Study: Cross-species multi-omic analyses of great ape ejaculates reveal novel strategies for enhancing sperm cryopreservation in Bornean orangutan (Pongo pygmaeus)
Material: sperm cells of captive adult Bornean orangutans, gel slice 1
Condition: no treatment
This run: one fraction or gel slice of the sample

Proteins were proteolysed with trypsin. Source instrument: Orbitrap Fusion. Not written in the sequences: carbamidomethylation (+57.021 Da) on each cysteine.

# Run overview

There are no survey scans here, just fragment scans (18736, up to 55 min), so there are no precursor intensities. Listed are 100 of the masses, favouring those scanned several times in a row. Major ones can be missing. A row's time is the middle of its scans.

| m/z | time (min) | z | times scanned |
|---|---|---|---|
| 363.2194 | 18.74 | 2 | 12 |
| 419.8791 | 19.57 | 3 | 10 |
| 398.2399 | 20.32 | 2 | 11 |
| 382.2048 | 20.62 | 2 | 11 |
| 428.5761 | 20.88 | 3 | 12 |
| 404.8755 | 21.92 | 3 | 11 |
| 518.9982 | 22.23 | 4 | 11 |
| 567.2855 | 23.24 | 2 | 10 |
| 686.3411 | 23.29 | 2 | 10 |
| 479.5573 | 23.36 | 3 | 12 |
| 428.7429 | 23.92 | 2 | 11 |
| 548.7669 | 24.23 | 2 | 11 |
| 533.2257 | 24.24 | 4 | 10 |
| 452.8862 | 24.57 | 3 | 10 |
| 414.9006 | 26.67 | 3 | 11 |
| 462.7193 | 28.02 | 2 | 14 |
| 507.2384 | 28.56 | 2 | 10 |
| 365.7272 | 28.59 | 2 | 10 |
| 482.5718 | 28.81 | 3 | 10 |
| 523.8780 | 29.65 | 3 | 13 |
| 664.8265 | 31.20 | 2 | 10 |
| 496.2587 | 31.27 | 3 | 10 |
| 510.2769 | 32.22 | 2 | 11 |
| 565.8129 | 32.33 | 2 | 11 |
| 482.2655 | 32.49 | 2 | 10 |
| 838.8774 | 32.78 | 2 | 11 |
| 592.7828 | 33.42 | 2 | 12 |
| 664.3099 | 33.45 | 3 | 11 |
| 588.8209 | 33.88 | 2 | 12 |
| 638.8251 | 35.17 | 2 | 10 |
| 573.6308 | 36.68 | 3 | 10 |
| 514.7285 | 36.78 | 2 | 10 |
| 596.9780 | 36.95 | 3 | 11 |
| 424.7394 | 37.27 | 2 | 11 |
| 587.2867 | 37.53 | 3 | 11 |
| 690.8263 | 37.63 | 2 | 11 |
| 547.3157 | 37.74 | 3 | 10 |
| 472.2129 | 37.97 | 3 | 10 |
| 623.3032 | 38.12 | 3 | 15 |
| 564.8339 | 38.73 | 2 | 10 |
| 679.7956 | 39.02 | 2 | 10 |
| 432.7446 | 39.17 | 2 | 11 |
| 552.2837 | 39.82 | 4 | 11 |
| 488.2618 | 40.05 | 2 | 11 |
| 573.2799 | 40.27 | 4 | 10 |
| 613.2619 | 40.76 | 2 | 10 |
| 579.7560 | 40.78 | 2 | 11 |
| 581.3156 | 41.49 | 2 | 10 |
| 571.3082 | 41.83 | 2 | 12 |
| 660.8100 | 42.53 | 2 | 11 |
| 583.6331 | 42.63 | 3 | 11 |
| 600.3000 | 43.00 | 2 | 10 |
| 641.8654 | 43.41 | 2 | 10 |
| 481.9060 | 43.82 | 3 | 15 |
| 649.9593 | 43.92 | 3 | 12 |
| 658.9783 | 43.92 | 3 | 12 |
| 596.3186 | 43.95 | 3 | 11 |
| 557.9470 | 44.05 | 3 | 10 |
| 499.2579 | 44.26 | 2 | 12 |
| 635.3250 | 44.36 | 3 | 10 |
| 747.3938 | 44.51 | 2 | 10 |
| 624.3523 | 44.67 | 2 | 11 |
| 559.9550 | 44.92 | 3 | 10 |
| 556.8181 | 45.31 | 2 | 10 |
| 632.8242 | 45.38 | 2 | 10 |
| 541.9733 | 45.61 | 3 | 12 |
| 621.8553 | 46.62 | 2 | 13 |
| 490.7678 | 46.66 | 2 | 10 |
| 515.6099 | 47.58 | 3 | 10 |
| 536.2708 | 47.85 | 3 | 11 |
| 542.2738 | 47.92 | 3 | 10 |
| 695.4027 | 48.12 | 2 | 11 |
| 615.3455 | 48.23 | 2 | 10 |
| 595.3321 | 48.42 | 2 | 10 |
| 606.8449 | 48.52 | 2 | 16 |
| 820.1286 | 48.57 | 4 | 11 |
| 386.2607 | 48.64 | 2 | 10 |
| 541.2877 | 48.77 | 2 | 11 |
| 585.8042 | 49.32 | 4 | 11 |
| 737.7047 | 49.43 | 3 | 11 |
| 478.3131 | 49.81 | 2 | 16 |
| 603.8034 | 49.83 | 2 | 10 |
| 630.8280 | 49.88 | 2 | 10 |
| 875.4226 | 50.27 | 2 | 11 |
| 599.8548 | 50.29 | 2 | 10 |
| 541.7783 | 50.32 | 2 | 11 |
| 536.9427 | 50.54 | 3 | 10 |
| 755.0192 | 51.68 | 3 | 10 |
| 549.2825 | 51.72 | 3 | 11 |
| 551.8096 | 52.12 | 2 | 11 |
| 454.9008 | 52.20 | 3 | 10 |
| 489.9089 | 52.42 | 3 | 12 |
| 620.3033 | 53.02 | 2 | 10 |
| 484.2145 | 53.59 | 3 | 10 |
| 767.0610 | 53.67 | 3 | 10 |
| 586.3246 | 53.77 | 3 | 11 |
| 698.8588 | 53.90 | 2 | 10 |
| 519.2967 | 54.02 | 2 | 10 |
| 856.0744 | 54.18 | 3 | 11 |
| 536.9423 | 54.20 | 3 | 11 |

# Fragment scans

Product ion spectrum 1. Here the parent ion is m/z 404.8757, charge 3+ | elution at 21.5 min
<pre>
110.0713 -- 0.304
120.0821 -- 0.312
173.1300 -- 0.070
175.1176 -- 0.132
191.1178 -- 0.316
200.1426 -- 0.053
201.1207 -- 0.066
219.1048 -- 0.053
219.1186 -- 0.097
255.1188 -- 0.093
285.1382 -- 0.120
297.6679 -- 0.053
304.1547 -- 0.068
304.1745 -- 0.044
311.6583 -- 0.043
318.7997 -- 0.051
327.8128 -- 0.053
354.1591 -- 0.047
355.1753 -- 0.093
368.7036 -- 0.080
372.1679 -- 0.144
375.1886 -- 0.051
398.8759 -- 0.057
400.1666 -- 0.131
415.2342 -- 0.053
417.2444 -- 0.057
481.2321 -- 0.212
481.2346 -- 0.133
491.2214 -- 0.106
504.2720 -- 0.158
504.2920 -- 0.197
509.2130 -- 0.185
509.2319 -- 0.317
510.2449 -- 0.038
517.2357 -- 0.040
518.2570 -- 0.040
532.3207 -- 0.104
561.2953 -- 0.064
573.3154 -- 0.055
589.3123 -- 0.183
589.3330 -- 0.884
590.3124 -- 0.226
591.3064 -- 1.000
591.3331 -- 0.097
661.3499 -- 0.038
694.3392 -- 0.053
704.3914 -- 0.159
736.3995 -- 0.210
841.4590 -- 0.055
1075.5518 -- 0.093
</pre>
Leading candidate: HFSHLSSLER
Confidence: firm
Not ruled out: none
From: Dpy-19-like 2 (DPY19L2, H2Q6D7, Pan troglodytes)
Assigned peaks: y5 (591.3064), b4 (509.2319), F immonium (120.0821), H immonium (110.0713), a4 (481.2321), y6 (704.3914), y4 (504.2720), b3 (372.1679), y1 (175.1176), b2 (285.1382), b4-H2O (491.2214), b4(2+) (255.1188), b6(2+) (355.1753), y9 (1075.5518), y3 (417.2444), precursor-H2O(3+) (398.8759), y7 (841.4590), b3-H2O (354.1591), b5(2+) (311.6583)

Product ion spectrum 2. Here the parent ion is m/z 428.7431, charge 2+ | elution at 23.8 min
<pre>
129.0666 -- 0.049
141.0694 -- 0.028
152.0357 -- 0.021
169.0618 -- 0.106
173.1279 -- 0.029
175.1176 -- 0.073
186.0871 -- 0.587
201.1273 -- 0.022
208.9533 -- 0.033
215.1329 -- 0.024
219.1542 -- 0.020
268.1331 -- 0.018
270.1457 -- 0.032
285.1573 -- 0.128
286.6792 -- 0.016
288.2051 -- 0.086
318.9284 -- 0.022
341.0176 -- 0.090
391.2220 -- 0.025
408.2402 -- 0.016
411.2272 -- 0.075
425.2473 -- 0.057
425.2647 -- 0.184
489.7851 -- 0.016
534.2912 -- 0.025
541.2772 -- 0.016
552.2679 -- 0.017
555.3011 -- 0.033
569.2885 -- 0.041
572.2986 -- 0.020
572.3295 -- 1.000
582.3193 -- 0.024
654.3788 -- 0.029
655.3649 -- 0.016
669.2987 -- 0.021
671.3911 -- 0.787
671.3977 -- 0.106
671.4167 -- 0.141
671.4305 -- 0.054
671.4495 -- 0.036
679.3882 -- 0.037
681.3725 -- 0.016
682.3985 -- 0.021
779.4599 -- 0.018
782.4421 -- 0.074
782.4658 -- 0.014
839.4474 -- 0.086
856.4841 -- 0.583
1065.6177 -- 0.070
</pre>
Leading candidate: GQVFHLR
Confidence: firm
Not ruled out: none
From: Protein-glutamine gamma-glutamyltransferase 4 (TGM4, Q3I1X4, Pongo pygmaeus)
Assigned peaks: y4 (572.3295), b2 (186.0871), precursor (856.4841), y3 (425.2647), b3 (285.1573), b2-NH3 (169.0618), y5 (671.3977), y2 (288.2051), y6-NH3 (782.4421), y1 (175.1176), b5 (569.2885), y4-NH3 (555.3011), y5-NH3 (654.3788), b3-NH3 (268.1331), y3-NH3 (408.2402)

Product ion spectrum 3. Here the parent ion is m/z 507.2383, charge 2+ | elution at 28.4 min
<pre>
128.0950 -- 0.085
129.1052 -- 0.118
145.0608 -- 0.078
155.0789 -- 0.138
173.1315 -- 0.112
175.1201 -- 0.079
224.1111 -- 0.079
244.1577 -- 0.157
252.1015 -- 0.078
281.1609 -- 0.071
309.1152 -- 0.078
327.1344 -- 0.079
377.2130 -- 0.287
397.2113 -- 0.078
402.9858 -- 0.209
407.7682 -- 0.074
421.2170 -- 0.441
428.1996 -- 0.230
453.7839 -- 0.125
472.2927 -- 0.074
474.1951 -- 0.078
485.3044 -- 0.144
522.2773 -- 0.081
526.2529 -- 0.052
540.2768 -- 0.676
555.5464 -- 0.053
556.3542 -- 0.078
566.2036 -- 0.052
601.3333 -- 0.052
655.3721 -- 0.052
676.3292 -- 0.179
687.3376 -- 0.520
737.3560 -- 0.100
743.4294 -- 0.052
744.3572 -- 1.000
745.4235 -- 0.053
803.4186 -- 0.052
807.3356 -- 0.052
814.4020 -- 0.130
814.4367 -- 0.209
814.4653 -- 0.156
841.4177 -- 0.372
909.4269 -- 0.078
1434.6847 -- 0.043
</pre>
Leading candidate: DGPGFYTTR
Confidence: firm
Not ruled out: none
From: Trifunctional enzyme subunit alpha, mitochondrial (HADHA, H2QHK4, Pan troglodytes)
Assigned peaks: y6 (744.3572), y4 (540.2768), y5 (687.3376), y7(2+) (421.2170), y7 (841.4177), y3 (377.2130), y4-H2O (522.2773), y1 (175.1201), b4 (327.1344), a2 (145.0608), b3-H2O (252.1015), b4-H2O (309.1152), b5 (474.1951)

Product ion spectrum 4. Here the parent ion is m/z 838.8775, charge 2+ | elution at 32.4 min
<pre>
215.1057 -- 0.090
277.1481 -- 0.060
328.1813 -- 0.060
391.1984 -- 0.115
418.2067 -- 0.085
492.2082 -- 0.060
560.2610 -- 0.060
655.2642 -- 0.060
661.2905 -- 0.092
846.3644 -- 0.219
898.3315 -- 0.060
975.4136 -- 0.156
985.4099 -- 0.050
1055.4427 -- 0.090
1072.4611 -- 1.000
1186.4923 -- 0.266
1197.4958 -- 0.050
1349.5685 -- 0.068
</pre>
Leading candidate: VDLYNPEGQQDQDR
Confidence: firm
Not ruled out: none
From: AKAP4 isoform 1 (CK820_G0047716, A0A2J8JH75, Pan troglodytes)
Assigned peaks: y9 (1072.4611), y10 (1186.4923), y7 (846.3644), y8 (975.4136), internal-LYN (391.1984), y5 (661.2905), b2 (215.1057), y9-NH3 (1055.4427), y3 (418.2067), y11 (1349.5685), b3 (328.1813), internal-PEGQQD (655.2642)

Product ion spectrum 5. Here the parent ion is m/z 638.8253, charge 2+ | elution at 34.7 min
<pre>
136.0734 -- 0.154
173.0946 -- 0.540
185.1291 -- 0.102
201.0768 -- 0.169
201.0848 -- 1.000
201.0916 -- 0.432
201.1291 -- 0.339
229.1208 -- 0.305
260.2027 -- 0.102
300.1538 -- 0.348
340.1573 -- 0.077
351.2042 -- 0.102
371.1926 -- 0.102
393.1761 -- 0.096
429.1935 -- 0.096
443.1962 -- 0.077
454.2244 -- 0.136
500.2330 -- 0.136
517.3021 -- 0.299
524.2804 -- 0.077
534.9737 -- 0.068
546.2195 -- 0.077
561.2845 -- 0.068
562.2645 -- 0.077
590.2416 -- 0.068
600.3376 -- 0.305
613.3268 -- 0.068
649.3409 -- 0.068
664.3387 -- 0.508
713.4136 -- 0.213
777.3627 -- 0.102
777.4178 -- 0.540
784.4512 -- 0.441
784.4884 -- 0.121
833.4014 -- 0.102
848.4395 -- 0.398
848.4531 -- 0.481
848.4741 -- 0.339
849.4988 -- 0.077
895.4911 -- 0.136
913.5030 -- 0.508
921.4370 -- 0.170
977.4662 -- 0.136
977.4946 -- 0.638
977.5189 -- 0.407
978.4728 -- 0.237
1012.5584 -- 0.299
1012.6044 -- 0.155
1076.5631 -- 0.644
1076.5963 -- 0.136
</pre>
Leading candidate: AEVEAIM(ox)EQLK
Confidence: firm
Not ruled out: none
From: Outer dense fiber protein 2 (ODF2, A0A6D2W3W4, Pan troglodytes)
Assigned peaks: b2 (201.0848), y9 (1076.5631), y8 (977.4946), a2 (173.0946), y6 (777.4178), y5 (664.3387), y8-CH4SO (913.5030), y7 (848.4531), y7-CH4SO (784.4512), b3 (300.1538), y5-CH4SO (600.3376), y4 (517.3021), y9-CH4SO (1012.5584), y6-CH4SO (713.4136), b5 (500.2330), internal-AI (185.1291), internal-EQL (371.1926), b4 (429.1935), b6 (613.3268)

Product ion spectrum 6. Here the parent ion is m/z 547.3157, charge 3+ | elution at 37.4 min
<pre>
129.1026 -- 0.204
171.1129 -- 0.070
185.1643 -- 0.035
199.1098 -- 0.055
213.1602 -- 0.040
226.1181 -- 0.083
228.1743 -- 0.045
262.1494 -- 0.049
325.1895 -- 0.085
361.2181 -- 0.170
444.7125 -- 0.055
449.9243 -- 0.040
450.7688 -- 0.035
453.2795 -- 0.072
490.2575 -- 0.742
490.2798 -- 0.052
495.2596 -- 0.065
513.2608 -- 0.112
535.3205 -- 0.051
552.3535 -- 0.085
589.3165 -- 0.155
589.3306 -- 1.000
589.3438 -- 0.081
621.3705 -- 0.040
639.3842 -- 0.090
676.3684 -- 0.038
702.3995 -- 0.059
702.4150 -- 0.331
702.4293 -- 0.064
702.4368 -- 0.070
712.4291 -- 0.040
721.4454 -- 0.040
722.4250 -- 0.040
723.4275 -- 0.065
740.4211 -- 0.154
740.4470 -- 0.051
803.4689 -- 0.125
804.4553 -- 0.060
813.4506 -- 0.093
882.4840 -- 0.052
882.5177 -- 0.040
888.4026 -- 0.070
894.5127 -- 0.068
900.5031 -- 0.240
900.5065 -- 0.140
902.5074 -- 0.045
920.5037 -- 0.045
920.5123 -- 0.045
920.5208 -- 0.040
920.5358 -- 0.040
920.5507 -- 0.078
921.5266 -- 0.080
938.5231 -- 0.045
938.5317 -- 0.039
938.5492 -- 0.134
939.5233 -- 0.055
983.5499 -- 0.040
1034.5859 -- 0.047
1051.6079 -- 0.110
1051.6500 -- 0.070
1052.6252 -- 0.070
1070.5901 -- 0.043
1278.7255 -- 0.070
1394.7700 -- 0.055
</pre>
Leading candidate: KVPQVSTPTLVEVSR
Confidence: firm
Not ruled out: none
From: Albumin (ALB, P02768, Homo sapiens), a common contaminant
Assigned peaks: y5 (589.3306), y4 (490.2575), y6 (702.4150), y3 (361.2181), b7 (740.4211), y8 (900.5065), y7 (803.4689), b10 (1051.6079), b6 (639.3842), b5 (552.3535), internal-VPQ (325.1895), internal-PQ (226.1181), b4 (453.2795), internal-TP-CO (171.1129), y13-H2O (1394.7700), internal-TP (199.1098), b5-NH3 (535.3205), y2 (262.1494), b10-NH3 (1034.5859), b2 (228.1743), y10-H2O (1070.5901), internal-LV (213.1602), b6-H2O (621.3705), b7-H2O (722.4250), y8-H2O (882.5177), y9-H2O (983.5499), b9-H2O (920.5208), b9 (938.5317), y8(2+) (450.7688), internal-LV-CO (185.1643)

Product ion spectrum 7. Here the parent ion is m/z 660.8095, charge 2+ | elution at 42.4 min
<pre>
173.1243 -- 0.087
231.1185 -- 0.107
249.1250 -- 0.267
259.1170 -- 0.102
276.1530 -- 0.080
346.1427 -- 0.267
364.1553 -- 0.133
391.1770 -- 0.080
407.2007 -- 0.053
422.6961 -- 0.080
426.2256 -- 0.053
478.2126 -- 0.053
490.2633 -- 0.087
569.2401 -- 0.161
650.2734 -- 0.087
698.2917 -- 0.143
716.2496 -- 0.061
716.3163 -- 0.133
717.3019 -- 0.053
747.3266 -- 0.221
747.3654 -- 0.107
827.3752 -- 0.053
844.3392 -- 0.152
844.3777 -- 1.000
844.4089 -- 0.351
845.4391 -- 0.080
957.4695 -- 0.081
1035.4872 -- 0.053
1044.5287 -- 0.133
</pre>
Leading candidate: EFSLPPCVDEK
Confidence: firm
Not ruled out: none
From: Outer dense fiber protein 1 (ODF1, G2HE25, Pan troglodytes)
Assigned peaks: y7 (844.3777), a2 (249.1250), b3-H2O (346.1427), y6 (747.3266), b3 (364.1553), y5 (650.2734), y8 (957.4695), y2 (276.1530), y3 (391.1770), y7(2+) (422.6961)

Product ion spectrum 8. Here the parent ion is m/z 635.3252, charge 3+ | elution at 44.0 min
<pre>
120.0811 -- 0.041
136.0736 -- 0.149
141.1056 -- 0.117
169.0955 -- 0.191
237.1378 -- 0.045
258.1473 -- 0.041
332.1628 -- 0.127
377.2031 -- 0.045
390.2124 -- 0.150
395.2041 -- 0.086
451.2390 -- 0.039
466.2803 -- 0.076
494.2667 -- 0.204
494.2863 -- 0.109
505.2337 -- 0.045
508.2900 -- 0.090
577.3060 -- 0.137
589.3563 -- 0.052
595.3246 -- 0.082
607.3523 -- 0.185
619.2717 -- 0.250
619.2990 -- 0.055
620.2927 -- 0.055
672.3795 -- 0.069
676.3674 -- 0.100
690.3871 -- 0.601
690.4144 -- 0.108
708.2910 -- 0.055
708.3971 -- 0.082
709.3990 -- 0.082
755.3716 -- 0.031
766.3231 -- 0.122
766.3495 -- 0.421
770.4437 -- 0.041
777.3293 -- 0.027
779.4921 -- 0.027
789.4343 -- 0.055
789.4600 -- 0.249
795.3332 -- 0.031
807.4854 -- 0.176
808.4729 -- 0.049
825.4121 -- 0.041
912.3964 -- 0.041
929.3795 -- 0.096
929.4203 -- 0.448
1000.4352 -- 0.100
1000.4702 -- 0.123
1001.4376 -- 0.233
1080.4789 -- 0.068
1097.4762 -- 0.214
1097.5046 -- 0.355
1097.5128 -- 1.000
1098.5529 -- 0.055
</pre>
Leading candidate: VHSAVITVPAYFNDSQR
Confidence: firm
Not ruled out: none
From: Heat shock-related 70 kDa protein 2 (HSPA2, A0A2I3STG6, Pan troglodytes)
Assigned peaks: b7-H2O (690.3871), y7 (929.4203), y6 (766.3495), y9 (1097.5046), y5 (619.2717), b8-H2O (789.4600), b5 (494.2667), internal-PA (169.0955), b6 (607.3523), b8 (807.4854), y3 (390.2124), Y immonium (136.0736), internal-PAY (332.1628), y8 (1000.4352), b4 (395.2041), b7 (708.3971), a5 (466.2803), y9-NH3 (1080.4789), b6-H2O (589.3563), b2 (237.1378), y4 (505.2337), F immonium (120.0811), internal-SAV (258.1473), y15-H2O(2+) (825.4121), y7-NH3 (912.3964)

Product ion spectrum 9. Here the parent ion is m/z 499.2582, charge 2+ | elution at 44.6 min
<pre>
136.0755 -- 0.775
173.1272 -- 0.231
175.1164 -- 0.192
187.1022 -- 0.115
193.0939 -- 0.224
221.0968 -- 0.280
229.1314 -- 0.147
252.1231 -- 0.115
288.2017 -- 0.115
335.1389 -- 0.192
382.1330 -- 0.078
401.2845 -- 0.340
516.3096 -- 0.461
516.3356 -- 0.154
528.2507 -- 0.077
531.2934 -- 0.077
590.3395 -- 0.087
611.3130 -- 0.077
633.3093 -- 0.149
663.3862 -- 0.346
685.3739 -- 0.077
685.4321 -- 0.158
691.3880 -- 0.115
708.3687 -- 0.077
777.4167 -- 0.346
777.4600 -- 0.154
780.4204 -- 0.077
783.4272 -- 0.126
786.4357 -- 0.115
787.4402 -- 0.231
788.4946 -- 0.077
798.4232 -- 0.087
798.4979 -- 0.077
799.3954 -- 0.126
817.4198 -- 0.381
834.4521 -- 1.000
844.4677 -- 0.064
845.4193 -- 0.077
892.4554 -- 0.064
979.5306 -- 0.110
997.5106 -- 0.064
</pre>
Leading candidate: YGNFDILR
Confidence: firm
Not ruled out: none
From: Neprilysin (MME, K7CJF2, Pan troglodytes)
Assigned peaks: y7 (834.4521), Y immonium (136.0755), y4 (516.3096), y7-NH3 (817.4198), y5 (663.3862), y6 (777.4167), y3 (401.2845), a2 (193.0939), y1 (175.1164), b3 (335.1389), y2 (288.2017), precursor (997.5106)

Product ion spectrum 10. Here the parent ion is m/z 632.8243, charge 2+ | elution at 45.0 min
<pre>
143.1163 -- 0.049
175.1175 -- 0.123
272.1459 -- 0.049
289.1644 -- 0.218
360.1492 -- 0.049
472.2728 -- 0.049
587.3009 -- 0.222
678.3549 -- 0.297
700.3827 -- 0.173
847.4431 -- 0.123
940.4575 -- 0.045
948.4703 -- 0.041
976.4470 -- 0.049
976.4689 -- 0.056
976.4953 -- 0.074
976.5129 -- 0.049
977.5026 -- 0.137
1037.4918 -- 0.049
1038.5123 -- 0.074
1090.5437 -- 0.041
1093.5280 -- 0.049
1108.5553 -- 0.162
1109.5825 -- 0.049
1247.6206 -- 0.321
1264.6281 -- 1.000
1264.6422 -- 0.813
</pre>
Leading candidate: RAPFDLFENR
Confidence: firm
Not ruled out: none
From: Heat shock protein HSP 90-alpha (HSP90AA1, A5A6K9, Pan troglodytes)
Assigned peaks: y5 (678.3549), b5 (587.3009), y2 (289.1644), b6 (700.3827), y9 (1108.5553), y1 (175.1175), b7 (847.4431), b8 (976.4953), b4 (472.2728), y8 (1037.4918), y7 (940.4575), b9 (1090.5437)

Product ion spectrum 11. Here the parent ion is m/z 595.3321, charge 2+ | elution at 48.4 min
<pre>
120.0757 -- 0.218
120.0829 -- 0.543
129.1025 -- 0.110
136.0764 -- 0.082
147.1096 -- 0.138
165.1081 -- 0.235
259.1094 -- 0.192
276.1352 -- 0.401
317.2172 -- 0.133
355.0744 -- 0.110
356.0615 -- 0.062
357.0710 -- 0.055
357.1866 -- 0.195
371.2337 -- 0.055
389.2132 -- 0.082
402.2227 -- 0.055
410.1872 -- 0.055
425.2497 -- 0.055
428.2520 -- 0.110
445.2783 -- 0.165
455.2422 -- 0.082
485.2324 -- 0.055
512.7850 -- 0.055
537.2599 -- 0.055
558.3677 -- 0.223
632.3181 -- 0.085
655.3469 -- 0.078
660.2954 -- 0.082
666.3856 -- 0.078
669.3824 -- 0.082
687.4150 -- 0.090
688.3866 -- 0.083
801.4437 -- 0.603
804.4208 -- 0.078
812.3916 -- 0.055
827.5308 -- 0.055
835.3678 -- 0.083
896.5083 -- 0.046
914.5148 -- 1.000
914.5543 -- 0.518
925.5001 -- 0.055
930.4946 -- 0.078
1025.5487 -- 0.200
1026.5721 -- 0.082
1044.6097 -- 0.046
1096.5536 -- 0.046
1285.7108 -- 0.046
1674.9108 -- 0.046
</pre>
Leading candidate: FQLNELQGLK
Confidence: firm
Not ruled out: none
From: Lactotransferrin (CK820_G0005229, A0A2J8PAE9, Pan troglodytes)
Assigned peaks: y8 (914.5148), y7 (801.4437), F immonium (120.0829), b2 (276.1352), y5 (558.3677), b9-H2O (1025.5487), b2-NH3 (259.1094), y4 (445.2783), y3 (317.2172), y4-NH3 (428.2520), y1-H2O (129.1025), y6 (687.4150), b3 (389.2132), y6-H2O (669.3824), y9-H2O(2+) (512.7850), internal-QLNE (485.2324), y8-H2O (896.5083)

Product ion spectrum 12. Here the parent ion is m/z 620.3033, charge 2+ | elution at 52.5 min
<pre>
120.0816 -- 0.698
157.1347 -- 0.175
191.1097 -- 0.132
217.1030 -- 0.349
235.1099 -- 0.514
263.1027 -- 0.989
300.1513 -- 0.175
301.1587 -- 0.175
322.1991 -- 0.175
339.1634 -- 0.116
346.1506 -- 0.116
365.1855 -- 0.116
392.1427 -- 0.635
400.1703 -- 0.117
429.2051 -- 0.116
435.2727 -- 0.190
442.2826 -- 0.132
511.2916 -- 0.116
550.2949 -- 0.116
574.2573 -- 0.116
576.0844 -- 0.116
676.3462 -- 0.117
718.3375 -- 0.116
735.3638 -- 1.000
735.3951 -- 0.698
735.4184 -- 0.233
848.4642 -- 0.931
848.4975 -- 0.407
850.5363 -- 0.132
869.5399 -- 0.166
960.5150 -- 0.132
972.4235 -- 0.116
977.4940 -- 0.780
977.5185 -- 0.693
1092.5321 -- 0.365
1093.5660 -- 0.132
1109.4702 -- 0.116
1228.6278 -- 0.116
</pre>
Leading candidate: FDEIVNM(ox)LDK
Confidence: good
Not ruled out: none
From: receptor protein-tyrosine kinase (EPHA5, H2QPJ1, Pan troglodytes)
Assigned peaks: y6 (735.3638), b2 (263.1027), y7 (848.4642), y8 (977.4940), F immonium (120.0816), b3 (392.1427), a2 (235.1099), y9 (1092.5321), b6 (718.3375)

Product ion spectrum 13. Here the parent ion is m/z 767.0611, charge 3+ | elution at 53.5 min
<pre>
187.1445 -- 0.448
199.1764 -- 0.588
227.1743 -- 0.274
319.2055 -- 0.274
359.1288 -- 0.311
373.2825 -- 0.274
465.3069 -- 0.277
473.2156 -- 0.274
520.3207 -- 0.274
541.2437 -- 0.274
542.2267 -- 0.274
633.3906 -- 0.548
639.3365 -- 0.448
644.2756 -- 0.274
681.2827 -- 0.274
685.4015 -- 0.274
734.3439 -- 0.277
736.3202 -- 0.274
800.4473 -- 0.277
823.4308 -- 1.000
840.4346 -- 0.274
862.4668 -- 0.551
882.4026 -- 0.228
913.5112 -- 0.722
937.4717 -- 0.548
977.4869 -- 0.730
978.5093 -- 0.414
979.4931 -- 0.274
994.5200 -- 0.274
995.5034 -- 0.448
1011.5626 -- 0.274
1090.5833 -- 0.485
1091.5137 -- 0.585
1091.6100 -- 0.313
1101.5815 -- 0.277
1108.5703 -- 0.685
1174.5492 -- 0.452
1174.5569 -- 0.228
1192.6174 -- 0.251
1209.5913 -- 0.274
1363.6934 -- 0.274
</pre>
Leading candidate: IITHPNFNGNTLDNDIM(ox)LIK
Confidence: firm
Not ruled out: none
From: Trypsin (P00761, Sus scrofa), a common contaminant
Assigned peaks: b7 (823.4308), y8 (977.4869), b10 (1108.5703), b10-NH3 (1091.5137), y7 (862.4668), y5 (633.3906), b8 (937.4717), y9 (1090.5833), y3(2+) (187.1445), b2 (227.1743), y3 (373.2825), internal-PNFN (473.2156), y4 (520.3207), internal-PNFNGN (644.2756), b9 (994.5200), b11 (1209.5913)

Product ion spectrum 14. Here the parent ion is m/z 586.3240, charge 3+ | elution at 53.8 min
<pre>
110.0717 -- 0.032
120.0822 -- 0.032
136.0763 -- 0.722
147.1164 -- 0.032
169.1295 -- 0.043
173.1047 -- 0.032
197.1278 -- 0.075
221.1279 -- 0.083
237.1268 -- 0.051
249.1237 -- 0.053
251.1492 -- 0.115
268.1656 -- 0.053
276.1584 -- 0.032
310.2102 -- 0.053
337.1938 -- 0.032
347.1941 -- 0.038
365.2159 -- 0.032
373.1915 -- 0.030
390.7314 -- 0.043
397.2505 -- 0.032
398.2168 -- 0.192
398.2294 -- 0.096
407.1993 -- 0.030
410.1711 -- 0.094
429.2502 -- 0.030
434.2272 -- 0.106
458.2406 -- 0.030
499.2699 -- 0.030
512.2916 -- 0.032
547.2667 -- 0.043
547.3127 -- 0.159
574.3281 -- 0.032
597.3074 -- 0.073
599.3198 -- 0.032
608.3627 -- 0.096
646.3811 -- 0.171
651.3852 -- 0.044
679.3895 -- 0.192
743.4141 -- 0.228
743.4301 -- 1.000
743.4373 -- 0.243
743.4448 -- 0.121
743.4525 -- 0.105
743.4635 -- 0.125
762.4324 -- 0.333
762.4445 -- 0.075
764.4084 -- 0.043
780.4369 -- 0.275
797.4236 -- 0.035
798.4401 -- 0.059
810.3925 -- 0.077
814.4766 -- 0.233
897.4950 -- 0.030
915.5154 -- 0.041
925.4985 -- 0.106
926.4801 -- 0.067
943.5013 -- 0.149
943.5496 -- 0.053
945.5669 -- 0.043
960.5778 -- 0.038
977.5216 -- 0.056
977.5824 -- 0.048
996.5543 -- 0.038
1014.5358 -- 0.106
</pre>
Leading candidate: IHFPLATYAPVISAEK
Confidence: firm
Not ruled out: none
From: Tubulin alpha chain (LOC129143398, A0A2I3RDC8, Pan troglodytes) (or a close relative)
Assigned peaks: y7 (743.4301), Y immonium (136.0763), b7-H2O (762.4324), b7 (780.4369), y8 (814.4766), b3 (398.2168), b6 (679.3895), y6 (646.3811), y5 (547.3127), b8 (943.5013), b2 (251.1492), y4 (434.2272), b8-H2O (925.4985), b9 (1014.5358), b5 (608.3627), internal-PV (197.1278), y9 (977.5216), internal-APV (268.1656), b7(2+) (390.7314), a8 (915.5154), y3 (347.1941), H immonium (110.0717), F immonium (120.0822), y2 (276.1584), internal-FPLA (429.2502)

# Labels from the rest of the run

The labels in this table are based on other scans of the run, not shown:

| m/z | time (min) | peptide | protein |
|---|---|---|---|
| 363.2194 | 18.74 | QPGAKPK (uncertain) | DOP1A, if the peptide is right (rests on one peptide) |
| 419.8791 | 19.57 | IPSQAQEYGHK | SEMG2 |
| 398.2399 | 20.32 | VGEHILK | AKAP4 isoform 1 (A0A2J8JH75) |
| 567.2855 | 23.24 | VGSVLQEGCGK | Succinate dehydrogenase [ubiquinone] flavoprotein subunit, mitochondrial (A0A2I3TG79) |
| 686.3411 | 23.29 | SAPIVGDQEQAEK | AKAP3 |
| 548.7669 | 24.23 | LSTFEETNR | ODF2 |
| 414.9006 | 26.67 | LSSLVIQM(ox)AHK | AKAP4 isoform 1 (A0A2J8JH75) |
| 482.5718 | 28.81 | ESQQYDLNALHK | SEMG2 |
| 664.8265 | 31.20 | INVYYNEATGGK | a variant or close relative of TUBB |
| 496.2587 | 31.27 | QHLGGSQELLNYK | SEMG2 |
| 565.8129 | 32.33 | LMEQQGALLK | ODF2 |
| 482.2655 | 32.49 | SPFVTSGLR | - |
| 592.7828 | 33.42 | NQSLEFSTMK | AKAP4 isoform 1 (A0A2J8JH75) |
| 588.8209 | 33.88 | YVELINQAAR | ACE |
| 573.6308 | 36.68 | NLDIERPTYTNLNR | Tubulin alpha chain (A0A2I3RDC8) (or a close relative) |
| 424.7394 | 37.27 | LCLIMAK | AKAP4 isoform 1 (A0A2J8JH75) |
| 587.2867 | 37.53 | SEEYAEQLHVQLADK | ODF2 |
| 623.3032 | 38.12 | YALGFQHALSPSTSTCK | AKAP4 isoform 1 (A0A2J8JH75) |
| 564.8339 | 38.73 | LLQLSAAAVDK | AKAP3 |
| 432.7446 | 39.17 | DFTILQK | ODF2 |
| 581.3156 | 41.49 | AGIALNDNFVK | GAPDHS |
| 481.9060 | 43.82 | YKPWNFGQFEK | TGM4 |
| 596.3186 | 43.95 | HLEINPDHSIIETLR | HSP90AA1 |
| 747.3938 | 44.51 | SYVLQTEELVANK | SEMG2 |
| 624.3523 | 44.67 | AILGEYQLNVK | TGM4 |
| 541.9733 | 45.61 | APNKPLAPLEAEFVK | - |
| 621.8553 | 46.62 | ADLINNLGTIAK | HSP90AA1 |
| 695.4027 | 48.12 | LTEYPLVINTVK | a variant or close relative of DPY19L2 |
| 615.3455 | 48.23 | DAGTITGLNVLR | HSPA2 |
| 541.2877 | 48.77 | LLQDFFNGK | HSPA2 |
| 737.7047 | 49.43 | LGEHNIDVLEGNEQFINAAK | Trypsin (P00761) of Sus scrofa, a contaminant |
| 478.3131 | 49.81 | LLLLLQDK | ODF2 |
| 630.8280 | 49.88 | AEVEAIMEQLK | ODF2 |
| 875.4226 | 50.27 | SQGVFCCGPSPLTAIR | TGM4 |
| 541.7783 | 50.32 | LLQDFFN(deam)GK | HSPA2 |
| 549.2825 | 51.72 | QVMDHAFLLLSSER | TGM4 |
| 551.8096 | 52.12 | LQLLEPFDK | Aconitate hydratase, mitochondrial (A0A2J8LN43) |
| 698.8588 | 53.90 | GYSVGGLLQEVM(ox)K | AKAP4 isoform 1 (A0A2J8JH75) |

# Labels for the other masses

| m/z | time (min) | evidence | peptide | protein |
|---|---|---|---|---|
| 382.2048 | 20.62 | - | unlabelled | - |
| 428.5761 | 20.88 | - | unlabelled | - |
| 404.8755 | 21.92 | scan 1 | HFSHLSSLER | DPY19L2 |
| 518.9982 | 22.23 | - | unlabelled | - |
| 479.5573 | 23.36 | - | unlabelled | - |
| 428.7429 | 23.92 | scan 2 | GQVFHLR | TGM4 |
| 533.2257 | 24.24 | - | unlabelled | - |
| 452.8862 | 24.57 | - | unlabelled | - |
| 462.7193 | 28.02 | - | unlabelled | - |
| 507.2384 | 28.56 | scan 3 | DGPGFYTTR | HADHA |
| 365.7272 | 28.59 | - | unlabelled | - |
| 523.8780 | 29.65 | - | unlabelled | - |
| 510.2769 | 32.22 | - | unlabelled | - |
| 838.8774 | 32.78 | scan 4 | VDLYNPEGQQDQDR | AKAP4 isoform 1 (A0A2J8JH75) |
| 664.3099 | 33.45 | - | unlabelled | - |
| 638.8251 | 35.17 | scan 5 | AEVEAIM(ox)EQLK | ODF2 |
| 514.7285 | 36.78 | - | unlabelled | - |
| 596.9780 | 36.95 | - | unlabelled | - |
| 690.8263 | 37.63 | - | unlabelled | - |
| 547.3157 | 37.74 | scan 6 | KVPQVSTPTLVEVSR | ALB of Homo sapiens, a contaminant |
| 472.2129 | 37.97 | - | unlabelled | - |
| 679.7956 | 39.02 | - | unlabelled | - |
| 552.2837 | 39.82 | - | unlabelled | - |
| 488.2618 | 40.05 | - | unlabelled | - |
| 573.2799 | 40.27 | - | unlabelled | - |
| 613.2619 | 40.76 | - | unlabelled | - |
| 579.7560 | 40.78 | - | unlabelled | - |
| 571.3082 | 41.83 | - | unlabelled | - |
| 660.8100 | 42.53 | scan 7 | EFSLPPCVDEK | ODF1 |
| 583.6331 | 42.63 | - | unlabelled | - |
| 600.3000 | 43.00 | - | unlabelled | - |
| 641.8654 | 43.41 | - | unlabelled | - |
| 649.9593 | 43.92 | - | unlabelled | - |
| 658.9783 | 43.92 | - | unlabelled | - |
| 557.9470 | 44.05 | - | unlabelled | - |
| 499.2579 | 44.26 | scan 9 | YGNFDILR | MME |
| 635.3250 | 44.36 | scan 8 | VHSAVITVPAYFNDSQR | HSPA2 |
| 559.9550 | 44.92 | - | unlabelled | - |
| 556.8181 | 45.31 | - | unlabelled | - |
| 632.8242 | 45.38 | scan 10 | RAPFDLFENR | HSP90AA1 |
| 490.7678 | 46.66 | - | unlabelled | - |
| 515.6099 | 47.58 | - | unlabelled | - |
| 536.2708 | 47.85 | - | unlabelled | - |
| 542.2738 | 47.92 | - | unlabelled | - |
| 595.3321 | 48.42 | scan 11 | FQLNELQGLK | Lactotransferrin (A0A2J8PAE9) |
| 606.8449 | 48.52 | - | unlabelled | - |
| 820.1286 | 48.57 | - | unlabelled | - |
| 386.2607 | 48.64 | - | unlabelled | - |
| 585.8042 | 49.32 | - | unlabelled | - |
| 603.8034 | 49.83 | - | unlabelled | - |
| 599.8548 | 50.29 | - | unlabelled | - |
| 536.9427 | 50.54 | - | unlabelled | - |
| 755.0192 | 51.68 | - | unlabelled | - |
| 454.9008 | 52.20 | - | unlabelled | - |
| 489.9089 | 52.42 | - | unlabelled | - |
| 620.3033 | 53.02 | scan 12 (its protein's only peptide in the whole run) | FDEIVNM(ox)LDK | EPHA5 (rests on one peptide) |
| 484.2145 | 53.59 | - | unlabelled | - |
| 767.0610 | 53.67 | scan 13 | IITHPNFNGNTLDNDIM(ox)LIK | Trypsin (P00761) of Sus scrofa, a contaminant |
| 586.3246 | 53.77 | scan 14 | IHFPLATYAPVISAEK | Tubulin alpha chain (A0A2I3RDC8) (or a close relative) |
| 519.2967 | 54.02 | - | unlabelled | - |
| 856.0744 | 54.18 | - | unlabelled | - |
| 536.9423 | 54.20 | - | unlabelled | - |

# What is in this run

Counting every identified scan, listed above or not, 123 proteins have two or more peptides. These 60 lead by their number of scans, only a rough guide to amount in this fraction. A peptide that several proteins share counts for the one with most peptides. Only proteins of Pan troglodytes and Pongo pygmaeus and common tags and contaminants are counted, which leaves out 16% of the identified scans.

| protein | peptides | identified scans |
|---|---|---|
| AKAP4 isoform 1 (CK820_G0047716, A0A2J8JH75, Pan troglodytes) | 34 | 434 |
| Protein-glutamine gamma-glutamyltransferase 4 (TGM4, Q3I1X4, Pongo pygmaeus) | 35 | 316 |
| Outer dense fiber protein 2 (ODF2, A0A6D2W3W4, Pan troglodytes) | 26 | 243 |
| Semenogelin-2 (SEMG2, P0C7A5, Pongo pygmaeus) | 30 | 182 |
| Heat shock protein HSP 90-alpha (HSP90AA1, A5A6K9, Pan troglodytes) | 25 | 164 |
| AKAP3 isoform 1 (AKAP3, A0A6D2XEQ1, Pan troglodytes) | 23 | 138 |
| Heat shock-related 70 kDa protein 2 (HSPA2, A0A2I3STG6, Pan troglodytes) | 22 | 129 |
| Albumin (ALB, P02768, Homo sapiens), a common contaminant | 23 | 114 |
| hexokinase (HK1, H2Q206, Pan troglodytes) | 20 | 108 |
| Tubulin beta chain (TUBB, Q7JJU6, Pan troglodytes) | 11 | 86 |
| Pyruvate kinase (PKM, A0A2I3TKQ7, Pan troglodytes) | 14 | 78 |
| Keratin, type II cytoskeletal 1 (KRT1, A5A6M6, Pan troglodytes) | 13 | 68 |
| Tubulin alpha chain (LOC129143398, A0A2I3RDC8, Pan troglodytes) | 11 | 67 |
| Trypsin (P00761, Sus scrofa), a common contaminant | 6 | 53 |
| Trifunctional enzyme subunit alpha, mitochondrial (HADHA, H2QHK4, Pan troglodytes) | 15 | 52 |
| Glyceraldehyde-3-phosphate dehydrogenase (GAPDHS, H2QG30, Pan troglodytes) | 11 | 49 |
| Heat shock 70 kDa protein 1-like (CK820_G0006881, A0A2J8NY09, Pan troglodytes) | 13 | 48 |
| Angiotensin-converting enzyme (ACE, Q9GLN7, Pan troglodytes) | 10 | 48 |
| Aconitate hydratase, mitochondrial (CK820_G0027527, A0A2J8LN43, Pan troglodytes) | 11 | 47 |
| Acetyltransferase component of pyruvate dehydrogenase complex (DLAT, K7CCG1, Pan troglodytes) | 10 | 46 |
| Testis specific 10 (TSGA10, H2R2D3, Pan troglodytes) | 15 | 41 |
| Long-chain-fatty-acid--CoA ligase (ACSL1, H2QQI4, Pan troglodytes) | 11 | 34 |
| Outer dense fiber protein 1 (ODF1, G2HE25, Pan troglodytes) | 7 | 34 |
| Dynein axonemal heavy chain 17 (DNAH17, A0A2I3TJ66, Pan troglodytes) | 18 | 33 |
| ATP-dependent 6-phosphofructokinase (PFKP, A0A2I3TQE1, Pan troglodytes) | 12 | 33 |
| Lactotransferrin (CK820_G0005229, A0A2J8PAE9, Pan troglodytes) | 8 | 33 |
| Dpy-19-like 2 (DPY19L2, H2Q6D7, Pan troglodytes) | 6 | 33 |
| Transitional endoplasmic reticulum ATPase (VCP, H2QX75, Pan troglodytes) | 9 | 31 |
| T-complex protein 1 subunit gamma (CCT3, G2HJ25, Pan troglodytes) | 12 | 28 |
| Keratin, type I cytoskeletal 10 (KRT10, P13645, Homo sapiens), a common contaminant | 10 | 27 |
| Succinate dehydrogenase [ubiquinone] flavoprotein subunit, mitochondrial (A0A2I3TG79, Pan troglodytes) | 10 | 27 |
| LCP1 isoform 1 (LCP1, A0A6D2WV74, Pan troglodytes) | 9 | 26 |
| CAND1 isoform 3 (CK820_G0042587, A0A2J8K074, Pan troglodytes) | 12 | 24 |
| Neprilysin (MME, K7CJF2, Pan troglodytes) | 8 | 24 |
| Semenogelin I isoform a preproprotein (SEMG1, A4K2P2, Pan troglodytes) | 7 | 24 |
| Stress-70 protein, mitochondrial (HSPA9, A0A6D2WBE9, Pan troglodytes) | 8 | 22 |
| Keratin, type I cytoskeletal 9 (KRT9, P35527, Homo sapiens), a common contaminant | 7 | 22 |
| Glutathione S-transferase (CK820_G0043735, A0A6D2X6L8, Pan troglodytes) | 6 | 21 |
| Sodium/potassium-transporting ATPase subunit alpha (ATP1A4, A0A6D2X9T4, Pan troglodytes) | 10 | 20 |
| IQ domain-containing protein N (IQCN, A0A6D2WWB7, Pan troglodytes) | 7 | 20 |
| T-complex protein 1 subunit theta (CCT8, K6ZZK7, Pan troglodytes) | 6 | 18 |
| 2-oxoglutarate dehydrogenase complex component E1 (OGDH, A0A6D2XF61, Pan troglodytes) | 8 | 17 |
| NADH-ubiquinone oxidoreductase 75 kDa subunit, mitochondrial (NDUFS1, P0CB68, Pongo pygmaeus) | 6 | 17 |
| NUP210L isoform 1 (CK820_G0045220, A0A2J8Q3B2, Pan troglodytes) | 9 | 16 |
| 60 kDa heat shock protein, mitochondrial (HSPD1, K7D0W0, Pan troglodytes) | 8 | 16 |
| Calicin (CCIN, H2R6P2, Pan troglodytes) | 5 | 16 |
| Dipeptidase 3 (DPEP3, G2HFK4, Pan troglodytes) | 4 | 16 |
| Glutamine synthetase (GLUL, H2Q0Q5, Pan troglodytes) | 4 | 16 |
| Calcium-binding tyrosine phosphorylation-regulated protein (CABYR, A0A6D2Y3N8, Pan troglodytes) | 4 | 15 |
| cAMP-dependent protein kinase type II-alpha regulatory subunit (PRKAR2A, A0A6D2XKI5, Pan troglodytes) | 5 | 14 |
| ATP synthase F(1) complex subunit alpha, mitochondrial (ATP5F1A, A5A6H5, Pan troglodytes) | 6 | 13 |
| Elongation factor 2 (CK820_G0045004, A0A6D2XUM6, Pan troglodytes) | 5 | 13 |
| Polyubiquitin-C (UBC, P0CG61, Pongo pygmaeus) (or a close relative) | 3 | 13 |
| Hyaluronidase (SPAM1, A0A6D2XR10, Pan troglodytes) | 3 | 13 |
| T-complex protein 1 subunit delta (CK820_G0015172, K7B850, Pan troglodytes) | 5 | 12 |
| T-complex protein 1 subunit epsilon (CCT5, H2QQM7, Pan troglodytes) | 5 | 11 |
| Alkaline phosphatase (CK820_G0041677, A0A6D2XXV1, Pan troglodytes) | 5 | 11 |
| Fructose-bisphosphate aldolase A (ALDOA, A5A6I5, Pan troglodytes) | 4 | 11 |
| Actin, cytoplasmic 1 (ACTB, Q5R1X3, Pan troglodytes) | 4 | 10 |
| Tripeptidyl-peptidase 2 (TPP2, H2R1Z4, Pan troglodytes) | 4 | 10 |